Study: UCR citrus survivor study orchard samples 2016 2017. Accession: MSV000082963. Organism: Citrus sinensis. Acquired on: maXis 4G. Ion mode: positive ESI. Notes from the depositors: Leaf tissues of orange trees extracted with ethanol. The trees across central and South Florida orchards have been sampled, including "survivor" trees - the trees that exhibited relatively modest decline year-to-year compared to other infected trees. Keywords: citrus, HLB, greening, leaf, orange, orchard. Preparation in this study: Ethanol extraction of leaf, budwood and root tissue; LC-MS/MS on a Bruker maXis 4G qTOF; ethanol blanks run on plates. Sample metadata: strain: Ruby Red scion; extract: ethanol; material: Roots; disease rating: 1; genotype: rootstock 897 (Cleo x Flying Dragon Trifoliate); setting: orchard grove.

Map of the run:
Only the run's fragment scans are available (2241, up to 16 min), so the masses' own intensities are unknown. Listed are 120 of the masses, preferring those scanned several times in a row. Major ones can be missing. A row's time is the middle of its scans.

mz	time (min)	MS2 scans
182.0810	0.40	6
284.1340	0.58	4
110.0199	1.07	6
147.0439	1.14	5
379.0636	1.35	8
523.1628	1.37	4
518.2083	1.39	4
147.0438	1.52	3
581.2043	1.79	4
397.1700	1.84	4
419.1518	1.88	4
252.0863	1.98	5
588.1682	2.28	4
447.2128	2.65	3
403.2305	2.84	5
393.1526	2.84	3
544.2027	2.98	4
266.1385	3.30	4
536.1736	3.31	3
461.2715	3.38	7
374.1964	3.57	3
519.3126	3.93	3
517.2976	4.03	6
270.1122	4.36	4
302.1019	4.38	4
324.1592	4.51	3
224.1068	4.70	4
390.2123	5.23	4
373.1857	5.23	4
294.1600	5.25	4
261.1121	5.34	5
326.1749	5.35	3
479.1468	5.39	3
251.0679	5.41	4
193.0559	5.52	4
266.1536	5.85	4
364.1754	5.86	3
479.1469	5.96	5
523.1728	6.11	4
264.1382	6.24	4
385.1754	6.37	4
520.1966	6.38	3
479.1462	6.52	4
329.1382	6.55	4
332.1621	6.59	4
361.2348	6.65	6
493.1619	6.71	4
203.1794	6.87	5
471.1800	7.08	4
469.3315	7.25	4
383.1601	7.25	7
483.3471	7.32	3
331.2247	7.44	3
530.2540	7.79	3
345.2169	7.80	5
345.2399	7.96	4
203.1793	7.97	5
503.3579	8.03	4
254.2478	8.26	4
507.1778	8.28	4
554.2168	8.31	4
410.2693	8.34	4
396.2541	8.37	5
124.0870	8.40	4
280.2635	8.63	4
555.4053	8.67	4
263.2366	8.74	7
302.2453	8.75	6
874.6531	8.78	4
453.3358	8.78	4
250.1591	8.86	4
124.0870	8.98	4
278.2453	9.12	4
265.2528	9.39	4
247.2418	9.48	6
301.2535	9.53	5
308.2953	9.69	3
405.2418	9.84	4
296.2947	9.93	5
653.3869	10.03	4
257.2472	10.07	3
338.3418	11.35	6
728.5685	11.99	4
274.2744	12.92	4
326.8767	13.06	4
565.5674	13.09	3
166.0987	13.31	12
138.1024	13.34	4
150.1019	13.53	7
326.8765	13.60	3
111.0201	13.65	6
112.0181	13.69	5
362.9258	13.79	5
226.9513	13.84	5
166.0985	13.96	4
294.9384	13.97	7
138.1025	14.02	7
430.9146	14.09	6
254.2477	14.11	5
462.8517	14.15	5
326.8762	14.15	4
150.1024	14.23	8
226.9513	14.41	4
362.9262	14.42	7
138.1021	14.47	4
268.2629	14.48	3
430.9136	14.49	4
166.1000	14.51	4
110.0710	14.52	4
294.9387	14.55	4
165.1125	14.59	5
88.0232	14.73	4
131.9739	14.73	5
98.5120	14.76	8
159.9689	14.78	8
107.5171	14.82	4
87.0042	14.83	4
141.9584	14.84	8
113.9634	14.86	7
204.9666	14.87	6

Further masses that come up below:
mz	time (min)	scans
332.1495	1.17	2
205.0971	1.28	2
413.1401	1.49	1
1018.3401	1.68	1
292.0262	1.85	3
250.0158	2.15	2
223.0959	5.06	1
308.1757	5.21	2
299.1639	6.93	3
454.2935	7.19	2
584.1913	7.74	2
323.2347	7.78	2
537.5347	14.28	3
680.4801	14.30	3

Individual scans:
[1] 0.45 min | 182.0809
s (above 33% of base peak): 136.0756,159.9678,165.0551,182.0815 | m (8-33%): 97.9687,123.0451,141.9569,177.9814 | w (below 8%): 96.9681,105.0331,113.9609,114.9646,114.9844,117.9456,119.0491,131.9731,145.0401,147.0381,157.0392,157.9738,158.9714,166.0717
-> Tyrosine, NC(Cc1ccc(O)cc1)C(=O)O; C9H11NO3, [M+H]+. No standard was run. Estimated probability 0.91. Class: Carboxylic acids and derivatives.
Ranked candidates for C9H11NO3 [M+H]+: 91% Tyrosine, NC(Cc1ccc(O)cc1)C(=O)O | 9% not listed
Assigned peaks: 119.0491: C8H7O+ (CH5NO2 lost) | 136.0756: C8H10NO+ tyrosine immonium | 165.0551: C9H9O3+ (NH3 lost) | 182.0815: C9H12NO3+ precursor

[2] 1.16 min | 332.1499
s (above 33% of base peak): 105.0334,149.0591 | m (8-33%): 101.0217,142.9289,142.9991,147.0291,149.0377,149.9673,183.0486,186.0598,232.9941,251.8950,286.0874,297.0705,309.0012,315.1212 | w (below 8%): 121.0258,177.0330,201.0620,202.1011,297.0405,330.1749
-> Diethylene glycol dibenzoate, O=C(OCCOCCOC(=O)c1ccccc1)c1ccccc1; C18H18O5, [M+NH4]+. No standard was run. Estimated probability 0.91. Class: Benzene and substituted derivatives. This scan alone may not settle the call.
Ranked candidates for C18H18O5 [M+NH4]+: 91% Diethylene glycol dibenzoate, O=C(OCCOCCOC(=O)c1ccccc1)c1ccccc1 | 9% not listed
Assigned peaks: 105.0334: C7H5O+ benzoyl | 147.0291: C5H7O5+ | 149.0591: C9H9O2+ | 315.1212: C18H19O5+ (NH3 lost)

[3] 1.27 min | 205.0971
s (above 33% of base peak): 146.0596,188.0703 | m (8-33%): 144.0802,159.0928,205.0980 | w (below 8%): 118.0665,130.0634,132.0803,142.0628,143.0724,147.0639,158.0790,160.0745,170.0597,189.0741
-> C11H12N2O2, seen as [M+H]+. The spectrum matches Tryptophan, NC(Cc1c[nH]c2ccccc12)C(=O)O (MSI level 2). Ambiguous: O=C(O)CNCc1c[nH]c2ccccc12 fits too. Belongs to Organoheterocyclic compounds / Indoles and derivatives.
Assigned peaks: 132.0803: C9H10N+ (C2H3NO2 lost) | 144.0802: C10H10N+ (CH3NO2 lost) | 146.0596: C9H8NO+ (C2H5NO lost) | 160.0745: C10H10NO+ (CH3NO lost) | 170.0597: C11H8NO+ (H2O + NH3 lost) | 188.0703: C11H10NO2+ (NH3 lost) | 205.0980: C11H13N2O2+ precursor

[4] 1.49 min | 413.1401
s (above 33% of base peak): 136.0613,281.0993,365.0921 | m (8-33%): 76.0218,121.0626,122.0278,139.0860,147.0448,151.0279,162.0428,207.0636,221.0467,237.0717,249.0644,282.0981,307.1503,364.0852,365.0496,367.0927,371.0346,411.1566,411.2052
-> Tentatively N6-Threonylcarbamoyladenosine, CC(O)C(NC(=O)Nc1ncnc2c1ncn2C1OC(CO)C(O)C1O)C(=O)O (C15H20N6O8, [M+H]+). Estimated probability 0.69. Class: Purine nucleosides. This scan alone may not settle the call.
Ranked candidates for C15H20N6O8 [M+H]+: 69% N6-Threonylcarbamoyladenosine, CC(O)C(NC(=O)Nc1ncnc2c1ncn2C1OC(CO)C(O)C1O)C(=O)O | 3% CC(O)C(N)C(=O)OC(=O)Nc1ncnc2c1ncn2C1OC(CO)C(O)C1O | 28% not listed
Assigned peaks: 136.0613: C5H6N5+ | 139.0860: C7H11N2O+ | 147.0448: C9H7O2+ | 162.0428: C8H6N2O2+• | 207.0636: C9H9N3O3+• | 249.0644: C13H7N5O+• | 281.0993: C10H13N6O4+ | 282.0981: C14H12N5O2+ | 307.1503: C13H19N6O3+

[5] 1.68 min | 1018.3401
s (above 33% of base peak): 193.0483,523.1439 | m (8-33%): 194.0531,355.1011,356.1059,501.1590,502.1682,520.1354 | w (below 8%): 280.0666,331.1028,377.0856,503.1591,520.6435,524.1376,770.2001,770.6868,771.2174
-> Tentatively COc1cc2ccc(=O)oc2cc1OC1OC(COC2OC(C)C(O)C(O)C2O)C(O)C(O)C1O or a related isomer (C22H28O13, [2M+NH4]+). Another ion of the same compound would help confirm this. Estimated probability 0.53.
Assigned peaks: 193.0483: C10H9O4+ | 331.1028: C14H19O9+ | 355.1011: C16H19O9+ | 501.1590: C22H29O13+ | 502.1682: C22H30O13+•

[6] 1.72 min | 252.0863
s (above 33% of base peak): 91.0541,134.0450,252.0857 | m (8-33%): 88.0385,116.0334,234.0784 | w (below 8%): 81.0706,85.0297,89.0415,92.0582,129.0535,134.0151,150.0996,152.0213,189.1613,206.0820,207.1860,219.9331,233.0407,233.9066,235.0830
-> Likely Phenylacetylaspartic acid, O=C(O)CC(NC(=O)Cc1ccccc1)C(=O)O (C12H13NO5, [M+H]+). Estimated probability 0.89. Class: Carboxylic acids and derivatives.
Ranked candidates for C12H13NO5 [M+H]+: 89% Phenylacetylaspartic acid, O=C(O)CC(NC(=O)Cc1ccccc1)C(=O)O | 11% not listed
Assigned peaks: 88.0385: C3H6NO2+ | 91.0541: C7H7+ benzyl/tropylium | 116.0334: C4H6NO3+ | 134.0450: C4H8NO4+ | 252.0857: C12H14NO5+ precursor

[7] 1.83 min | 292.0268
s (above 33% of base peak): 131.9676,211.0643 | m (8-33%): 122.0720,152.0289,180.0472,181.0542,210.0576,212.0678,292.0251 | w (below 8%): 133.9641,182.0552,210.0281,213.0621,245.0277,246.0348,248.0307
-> Neutral formula C8H10ClN5O3S ([M+H]+); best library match Thiamethoxam, SMILES CN1COCN(Cc2cnc(Cl)s2)C1=N[N+](=O)[O-]. No standard was run, so an isomer is possible. (Organoheterocyclic compounds > Azoles).
Assigned peaks: 122.0720: C6H8N3+ | 131.9676: C4H3ClNS+ | 133.9641: C3HClNO3+ | 152.0289: C5H11ClNS+ | 181.0542: C7H9N4S+ | 210.0576: C8H10N4OS+• | 211.0643: C8H11N4OS+ (ClNO2 lost) | 292.0251: C8H11ClN5O3S+ precursor

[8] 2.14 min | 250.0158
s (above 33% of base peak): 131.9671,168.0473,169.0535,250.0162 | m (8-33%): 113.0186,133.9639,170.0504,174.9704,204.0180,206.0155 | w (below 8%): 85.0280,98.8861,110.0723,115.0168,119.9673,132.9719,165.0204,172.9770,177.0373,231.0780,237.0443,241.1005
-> Neutral formula C6H8ClN5O2S ([M+H]+); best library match Clothianidin, SMILES CNC(=N[N+](=O)[O-])NCc1cnc(Cl)s1. A positional isomer or stereoisomer could give the same spectrum. Class: Azoles.
Assigned peaks: 131.9671: C4H3ClNS+ | 169.0535: C6H9N4S+ (ClNO2 lost) | 250.0162: C6H9ClN5O2S+ precursor

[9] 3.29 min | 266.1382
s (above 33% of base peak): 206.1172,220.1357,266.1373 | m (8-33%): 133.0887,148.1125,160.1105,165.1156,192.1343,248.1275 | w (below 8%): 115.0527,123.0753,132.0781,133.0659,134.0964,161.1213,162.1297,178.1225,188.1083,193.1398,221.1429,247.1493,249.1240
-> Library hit: C(=O)(O)C(C)N(C(=O)COC)c1c(C)cccc1C; C14H19NO4; [M+H]+. No standard was run, so an isomer is possible.
Assigned peaks: 134.0964: C9H12N+ | 148.1125: C10H14N+ | 178.1225: C11H16NO+ (C3H4O3 lost) | 206.1172: C12H16NO2+ (C2H4O2 lost) | 248.1275: C14H18NO3+ (H2O lost) | 266.1373: C14H20NO4+ precursor

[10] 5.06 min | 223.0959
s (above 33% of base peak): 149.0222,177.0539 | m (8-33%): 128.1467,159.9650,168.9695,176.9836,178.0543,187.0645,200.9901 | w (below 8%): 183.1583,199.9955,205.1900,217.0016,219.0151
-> Likely Diethyl phthalate, CCOC(=O)c1ccccc1C(=O)OCC (C12H14O4, [M+H]+). This scan alone may not settle the call. Estimated probability 0.78.
Ranked candidates for C12H14O4 [M+H]+: 78% Diethyl phthalate, CCOC(=O)c1ccccc1C(=O)OCC | 22% not listed
Assigned peaks: 149.0222: C8H5O3+ (C4H10O lost) | 177.0539: C10H9O3+ (C2H6O lost)

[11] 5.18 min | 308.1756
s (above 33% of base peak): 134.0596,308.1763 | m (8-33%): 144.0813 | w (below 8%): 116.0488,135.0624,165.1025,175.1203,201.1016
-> Likely Evodiamide, CNc1ccccc1C(=O)N(C)CCc1c[nH]c2ccccc12 (C19H21N3O, [M+H]+). Estimated probability 0.74.
Ranked candidates for C19H21N3O [M+H]+: 74% Evodiamide, CNc1ccccc1C(=O)N(C)CCc1c[nH]c2ccccc12 | 26% not listed
Assigned peaks: 116.0488: C8H6N+ | 134.0596: C8H8NO+ | 144.0813: C10H10N+ | 308.1763: C19H22N3O+ precursor

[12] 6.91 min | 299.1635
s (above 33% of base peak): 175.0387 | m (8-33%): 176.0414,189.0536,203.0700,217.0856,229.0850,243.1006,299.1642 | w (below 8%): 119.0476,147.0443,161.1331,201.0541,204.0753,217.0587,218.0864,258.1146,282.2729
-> Formula C19H22O3, ion [M+H]+. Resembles 8-geranylumbelliferone (CC(C)=CCCC(C)=CCc1c(O)ccc2ccc(=O)oc12) but not peak for peak; possibly an isomer. Could also be ostruthin (CC(C)=CCCC(C)=CCc1cc2ccc(=O)oc2cc1O). Class: Prenol lipids.
Assigned peaks: 147.0443: C9H7O2+ | 175.0387: C10H7O3+ | 189.0536: C11H9O3+ | 201.0541: C12H9O3+ (C7H14 lost) | 203.0700: C12H11O3+ (C7H12 lost) | 217.0856: C13H13O3+ (C6H10 lost) | 229.0850: C14H13O3+ (C5H10 lost) | 243.1006: C15H15O3+ (C4H8 lost) | 299.1642: C19H23O3+ precursor

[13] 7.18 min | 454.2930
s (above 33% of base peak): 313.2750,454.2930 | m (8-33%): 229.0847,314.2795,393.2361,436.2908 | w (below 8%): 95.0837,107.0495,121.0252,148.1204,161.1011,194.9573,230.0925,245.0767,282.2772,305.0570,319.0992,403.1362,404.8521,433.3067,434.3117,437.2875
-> LPE 16:0, C21H44NO7P, [M+H]+; lysophosphatidylethanolamine by its class-specific fragments.
Assigned peaks: 107.0495: C7H7O+ | 454.2930: C21H45NO7P+ precursor

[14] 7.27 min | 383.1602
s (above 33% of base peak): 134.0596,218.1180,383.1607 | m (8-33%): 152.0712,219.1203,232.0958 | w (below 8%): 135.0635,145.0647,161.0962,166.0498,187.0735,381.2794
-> C21H23N2O5+; most likely C21H22N2O5 as [M+H]+. No structure assigned. Estimated probability 0.95.
Assigned peaks: 134.0596: C8H8NO+ | 145.0647: C10H9O+ | 152.0712: C8H10NO2+ | 161.0962: C11H13O+ | 218.1180: C13H16NO2+ | 232.0958: C13H14NO3+ | 383.1607: C21H23N2O5+ precursor

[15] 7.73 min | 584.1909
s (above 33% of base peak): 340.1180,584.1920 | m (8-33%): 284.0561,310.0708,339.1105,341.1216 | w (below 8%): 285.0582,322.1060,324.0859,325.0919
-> Tentatively Cn1c2c(OC3c4c(ccc5ccc(=O)oc45)OC(C)(C)C3O)c(O)ccc2c(=O)c2c(O)cc3c(c21)C=CC(C)(C)O3 or a related isomer (C33H29NO9, [M+H]+). Estimated probability 0.52. Class: Quinolines and derivatives.
Ranked candidates for C33H29NO9 [M+H]+: 41% Cn1c2c(OC3c4c(ccc5ccc(=O)oc45)OC(C)(C)C3O)c(O)ccc2c(=O)c2c(O)cc3c(c21)C=CC(C)(C)O3 | 59% not listed
Assigned peaks: 310.0708: C17H12NO5+ | 324.0859: C18H14NO5+ | 325.0919: C15H17O8+ | 339.1105: C19H17NO5+• | 340.1180: C19H18NO5+ | 584.1920: C33H30NO9+ precursor

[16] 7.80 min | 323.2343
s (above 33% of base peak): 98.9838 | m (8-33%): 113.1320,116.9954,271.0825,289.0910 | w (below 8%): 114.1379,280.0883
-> Tentatively Bis(2-ethylhexyl) phosphate, CCCCC(CC)COP(=O)(O)OCC(CC)CCCC (C16H35O4P, [M+H]+). Estimated probability 0.60. Class: Organic phosphoric acids and derivatives.
Ranked candidates for C16H35O4P [M+H]+: 60% Bis(2-ethylhexyl) phosphate, CCCCC(CC)COP(=O)(O)OCC(CC)CCCC | 40% not listed
Assigned peaks: 98.9838: H4O4P+ | 113.1320: C8H17+

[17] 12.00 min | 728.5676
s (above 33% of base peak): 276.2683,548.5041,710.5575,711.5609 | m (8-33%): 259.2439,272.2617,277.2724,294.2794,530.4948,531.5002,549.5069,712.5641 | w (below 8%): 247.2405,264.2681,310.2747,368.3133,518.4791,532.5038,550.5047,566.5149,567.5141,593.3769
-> Lipid HexCer 35:2;O3 (C41H77NO9, [M+H]+); chains and positions are not fixed. Estimated probability 0.96.
Assigned peaks: 264.2681: C18H34N+ | 276.2683: C19H34N+ | 294.2794: C19H36NO+ | 548.5041: C35H66NO3+ | 710.5575: C41H76NO8+ (H2O lost)

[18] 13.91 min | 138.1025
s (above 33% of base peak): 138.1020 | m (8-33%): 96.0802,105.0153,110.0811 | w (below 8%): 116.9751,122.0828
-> C7H12N3+; most likely C7H11N3 as [M+H]+. No structure assigned.

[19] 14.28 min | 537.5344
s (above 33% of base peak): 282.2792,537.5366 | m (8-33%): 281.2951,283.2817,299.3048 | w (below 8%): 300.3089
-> Tentatively N-[2-(hexadecanoylamino)ethyl]hexadecanamide, CCCCCCCCCCCCCCCC(=O)NCCNC(=O)CCCCCCCCCCCCCCC or a related isomer (C34H68N2O2, [M+H]+). Estimated probability 0.68. Class: Fatty Acyls.
Assigned peaks: 281.2951: C18H37N2+ | 282.2792: C18H36NO+ | 299.3048: C18H39N2O+ | 537.5366: C34H69N2O2+ precursor

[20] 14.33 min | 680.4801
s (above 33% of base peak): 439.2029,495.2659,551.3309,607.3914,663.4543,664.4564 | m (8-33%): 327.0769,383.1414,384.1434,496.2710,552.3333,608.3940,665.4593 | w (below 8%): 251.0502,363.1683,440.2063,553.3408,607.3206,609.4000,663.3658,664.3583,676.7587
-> Likely Tris(2,4-di-tert-butylphenyl)phosphate, CC(C)(C)c1ccc(OP(=O)(Oc2ccc(C(C)(C)C)cc2C(C)(C)C)Oc2ccc(C(C)(C)C)cc2C(C)(C)C)c(C(C)(C)C)c1 (C42H63O4P, [M+NH4]+). Estimated probability 0.81. Class: Organic phosphoric acids and derivatives.
Ranked candidates for C42H63O4P [M+NH4]+: 81% Tris(2,4-di-tert-butylphenyl)phosphate, CC(C)(C)c1ccc(OP(=O)(Oc2ccc(C(C)(C)C)cc2C(C)(C)C)Oc2ccc(C(C)(C)C)cc2C(C)(C)C)c(C(C)(C)C)c1 | 19% not listed
Assigned peaks: 327.0769: C18H16O4P+ | 439.2029: C26H32O4P+ | 495.2659: C30H40O4P+ | 607.3914: C38H56O4P+ (C4H11N lost) | 663.4543: C42H64O4P+ (NH3 lost)

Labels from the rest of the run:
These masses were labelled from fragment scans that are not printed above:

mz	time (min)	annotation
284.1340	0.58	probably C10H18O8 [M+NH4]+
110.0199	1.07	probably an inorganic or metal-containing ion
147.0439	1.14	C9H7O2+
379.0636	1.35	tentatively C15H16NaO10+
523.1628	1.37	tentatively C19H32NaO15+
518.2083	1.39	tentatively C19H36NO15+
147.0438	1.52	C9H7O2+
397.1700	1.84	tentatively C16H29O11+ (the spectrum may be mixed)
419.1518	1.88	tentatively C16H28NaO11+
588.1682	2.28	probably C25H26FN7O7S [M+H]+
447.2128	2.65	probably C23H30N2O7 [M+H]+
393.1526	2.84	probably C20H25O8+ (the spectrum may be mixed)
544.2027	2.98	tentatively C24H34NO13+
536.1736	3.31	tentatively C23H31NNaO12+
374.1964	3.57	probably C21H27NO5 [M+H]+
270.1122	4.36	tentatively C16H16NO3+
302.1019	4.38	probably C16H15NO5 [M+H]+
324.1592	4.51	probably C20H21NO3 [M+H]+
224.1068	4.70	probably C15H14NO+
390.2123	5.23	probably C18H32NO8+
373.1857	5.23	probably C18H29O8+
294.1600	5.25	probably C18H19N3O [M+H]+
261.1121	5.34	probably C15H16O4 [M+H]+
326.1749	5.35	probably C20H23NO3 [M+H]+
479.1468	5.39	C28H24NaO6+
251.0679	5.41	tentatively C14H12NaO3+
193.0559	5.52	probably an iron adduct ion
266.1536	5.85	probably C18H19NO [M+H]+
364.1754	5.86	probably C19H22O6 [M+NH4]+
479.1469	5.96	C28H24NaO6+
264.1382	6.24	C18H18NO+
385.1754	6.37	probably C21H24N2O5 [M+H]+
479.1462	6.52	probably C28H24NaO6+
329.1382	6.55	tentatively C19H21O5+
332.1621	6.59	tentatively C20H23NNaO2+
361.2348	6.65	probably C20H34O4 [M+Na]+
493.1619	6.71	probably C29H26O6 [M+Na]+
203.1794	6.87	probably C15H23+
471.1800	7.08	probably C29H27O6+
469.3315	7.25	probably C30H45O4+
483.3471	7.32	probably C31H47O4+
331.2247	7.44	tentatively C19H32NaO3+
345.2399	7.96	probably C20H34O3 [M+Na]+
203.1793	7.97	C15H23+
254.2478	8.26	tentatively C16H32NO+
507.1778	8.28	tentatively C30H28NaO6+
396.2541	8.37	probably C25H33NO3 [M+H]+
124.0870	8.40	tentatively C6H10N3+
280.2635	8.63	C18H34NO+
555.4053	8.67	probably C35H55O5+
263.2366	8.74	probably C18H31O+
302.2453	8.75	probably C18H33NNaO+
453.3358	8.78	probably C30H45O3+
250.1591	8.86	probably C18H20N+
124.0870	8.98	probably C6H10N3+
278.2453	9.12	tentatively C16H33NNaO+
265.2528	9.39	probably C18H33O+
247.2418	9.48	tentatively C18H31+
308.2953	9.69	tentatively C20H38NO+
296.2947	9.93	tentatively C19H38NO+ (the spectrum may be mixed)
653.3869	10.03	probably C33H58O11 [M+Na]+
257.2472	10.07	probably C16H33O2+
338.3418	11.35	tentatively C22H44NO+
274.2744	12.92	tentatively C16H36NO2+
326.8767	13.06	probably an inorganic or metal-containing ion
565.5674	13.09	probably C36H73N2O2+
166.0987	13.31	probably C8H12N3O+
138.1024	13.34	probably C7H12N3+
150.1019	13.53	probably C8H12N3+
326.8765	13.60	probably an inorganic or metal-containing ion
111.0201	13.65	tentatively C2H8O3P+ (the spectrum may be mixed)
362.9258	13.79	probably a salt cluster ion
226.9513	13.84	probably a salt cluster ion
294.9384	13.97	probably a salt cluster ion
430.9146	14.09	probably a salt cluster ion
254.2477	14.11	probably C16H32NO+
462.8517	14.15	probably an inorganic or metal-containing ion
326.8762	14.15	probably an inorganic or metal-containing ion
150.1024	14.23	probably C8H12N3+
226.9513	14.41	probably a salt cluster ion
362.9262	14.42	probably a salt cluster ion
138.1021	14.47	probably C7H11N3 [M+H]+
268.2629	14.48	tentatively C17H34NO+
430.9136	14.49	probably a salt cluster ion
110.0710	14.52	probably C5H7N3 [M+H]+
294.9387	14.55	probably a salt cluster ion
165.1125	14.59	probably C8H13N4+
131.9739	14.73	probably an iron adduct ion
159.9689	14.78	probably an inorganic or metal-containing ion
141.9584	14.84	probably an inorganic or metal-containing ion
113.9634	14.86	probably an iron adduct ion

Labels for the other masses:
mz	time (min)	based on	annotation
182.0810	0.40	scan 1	Tyrosine, C9H11NO3 [M+H]+
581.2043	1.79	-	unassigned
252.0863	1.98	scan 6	likely Phenylacetylaspartic acid, C12H13NO5 [M+H]+
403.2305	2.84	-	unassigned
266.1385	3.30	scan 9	putatively COCC(=O)N(c1c(C)cccc1C)C(C)C(=O)O, C14H19NO4 [M+H]+
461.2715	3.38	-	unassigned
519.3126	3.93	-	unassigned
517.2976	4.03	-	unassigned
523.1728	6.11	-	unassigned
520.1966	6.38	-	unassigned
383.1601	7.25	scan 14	probably C21H22N2O5 [M+H]+
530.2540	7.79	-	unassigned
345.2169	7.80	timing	probably [M+Na]+ of the molecule that gives 323.2347 (tentatively Bis(2-ethylhexyl) phosphate), usually a lab contaminant
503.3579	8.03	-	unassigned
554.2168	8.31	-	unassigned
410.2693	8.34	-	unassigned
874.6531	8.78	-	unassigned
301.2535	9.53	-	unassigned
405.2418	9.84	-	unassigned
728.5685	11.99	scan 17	HexCer 35:2;O3, C41H77NO9 [M+H]+
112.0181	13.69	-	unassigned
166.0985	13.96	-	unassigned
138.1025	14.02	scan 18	probably C7H11N3 [M+H]+
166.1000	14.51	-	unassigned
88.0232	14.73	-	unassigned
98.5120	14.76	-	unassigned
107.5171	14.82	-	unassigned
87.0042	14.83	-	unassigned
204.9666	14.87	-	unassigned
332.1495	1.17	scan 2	likely Diethylene glycol dibenzoate, C18H18O5 [M+NH4]+, usually a lab contaminant
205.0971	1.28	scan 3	putatively Tryptophan or an isomer, C11H12N2O2 [M+H]+
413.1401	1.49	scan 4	tentatively N6-Threonylcarbamoyladenosine, C15H20N6O8 [M+H]+
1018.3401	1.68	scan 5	tentatively COc1cc2ccc(=O)oc2cc1OC1OC(COC2OC(C)C(O)C(O)C2O)C(O)C(O)C1O or an isomer, C22H28O13 [2M+NH4]+
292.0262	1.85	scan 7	putatively Thiamethoxam, C8H10ClN5O3S [M+H]+
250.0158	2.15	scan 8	putatively Clothianidin, C6H8ClN5O2S [M+H]+
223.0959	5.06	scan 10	likely Diethyl phthalate, C12H14O4 [M+H]+, usually a lab contaminant
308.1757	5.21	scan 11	likely Evodiamide, C19H21N3O [M+H]+
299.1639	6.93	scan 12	tentatively 8-geranylumbelliferone or an isomer, C19H22O3 [M+H]+
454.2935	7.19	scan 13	LPE 16:0, C21H44NO7P [M+H]+
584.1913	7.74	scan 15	tentatively Cn1c2c(OC3c4c(ccc5ccc(=O)oc45)OC(C)(C)C3O)c(O)ccc2c(=O)c2c(O)cc3c(c21)C=CC(C)(C)O3 or an isomer, C33H29NO9 [M+H]+
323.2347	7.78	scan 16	tentatively Bis(2-ethylhexyl) phosphate, C16H35O4P [M+H]+, usually a lab contaminant
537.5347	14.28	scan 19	tentatively N-[2-(hexadecanoylamino)ethyl]hexadecanamide or an isomer, C34H68N2O2 [M+H]+, usually a lab contaminant
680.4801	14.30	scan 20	likely Tris(2,4-di-tert-butylphenyl)phosphate, C42H63O4P [M+NH4]+, usually a lab contaminant

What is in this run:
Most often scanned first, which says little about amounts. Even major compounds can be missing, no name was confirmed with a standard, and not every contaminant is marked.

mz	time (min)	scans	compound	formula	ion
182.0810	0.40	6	Tyrosine	C9H11NO3	[M+H]+
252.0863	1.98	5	likely Phenylacetylaspartic acid	C12H13NO5	[M+H]+
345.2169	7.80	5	tentatively Bis(2-ethylhexyl) phosphate, usually a lab contaminant	C16H35O4P	probably [M+Na]+
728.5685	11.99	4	HexCer 35:2;O3	C41H77NO9	[M+H]+
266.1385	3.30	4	putatively COCC(=O)N(c1c(C)cccc1C)C(C)C(=O)O	C14H19NO4	[M+H]+
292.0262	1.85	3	putatively Thiamethoxam	C8H10ClN5O3S	[M+H]+
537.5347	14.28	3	tentatively N-[2-(hexadecanoylamino)ethyl]hexadecanamide or an isomer, usually a lab contaminant	C34H68N2O2	[M+H]+
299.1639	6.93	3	tentatively 8-geranylumbelliferone or an isomer	C19H22O3	[M+H]+
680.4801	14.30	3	likely Tris(2,4-di-tert-butylphenyl)phosphate, usually a lab contaminant	C42H63O4P	[M+NH4]+
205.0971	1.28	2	putatively Tryptophan or an isomer	C11H12N2O2	[M+H]+
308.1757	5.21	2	likely Evodiamide	C19H21N3O	[M+H]+
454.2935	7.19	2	LPE 16:0	C21H44NO7P	[M+H]+
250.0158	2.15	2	putatively Clothianidin	C6H8ClN5O2S	[M+H]+
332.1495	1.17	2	likely Diethylene glycol dibenzoate, usually a lab contaminant	C18H18O5	[M+NH4]+
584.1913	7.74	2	tentatively Cn1c2c(OC3c4c(ccc5ccc(=O)oc45)OC(C)(C)C3O)c(O)ccc2c(=O)c2c(O)cc3c(c21)C=CC(C)(C)O3 or an isomer	C33H29NO9	[M+H]+
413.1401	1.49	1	tentatively N6-Threonylcarbamoyladenosine	C15H20N6O8	[M+H]+
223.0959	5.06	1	likely Diethyl phthalate, usually a lab contaminant	C12H14O4	[M+H]+
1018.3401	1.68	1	tentatively COc1cc2ccc(=O)oc2cc1OC1OC(COC2OC(C)C(O)C(O)C2O)C(O)C(O)C1O or an isomer	C22H28O13	[2M+NH4]+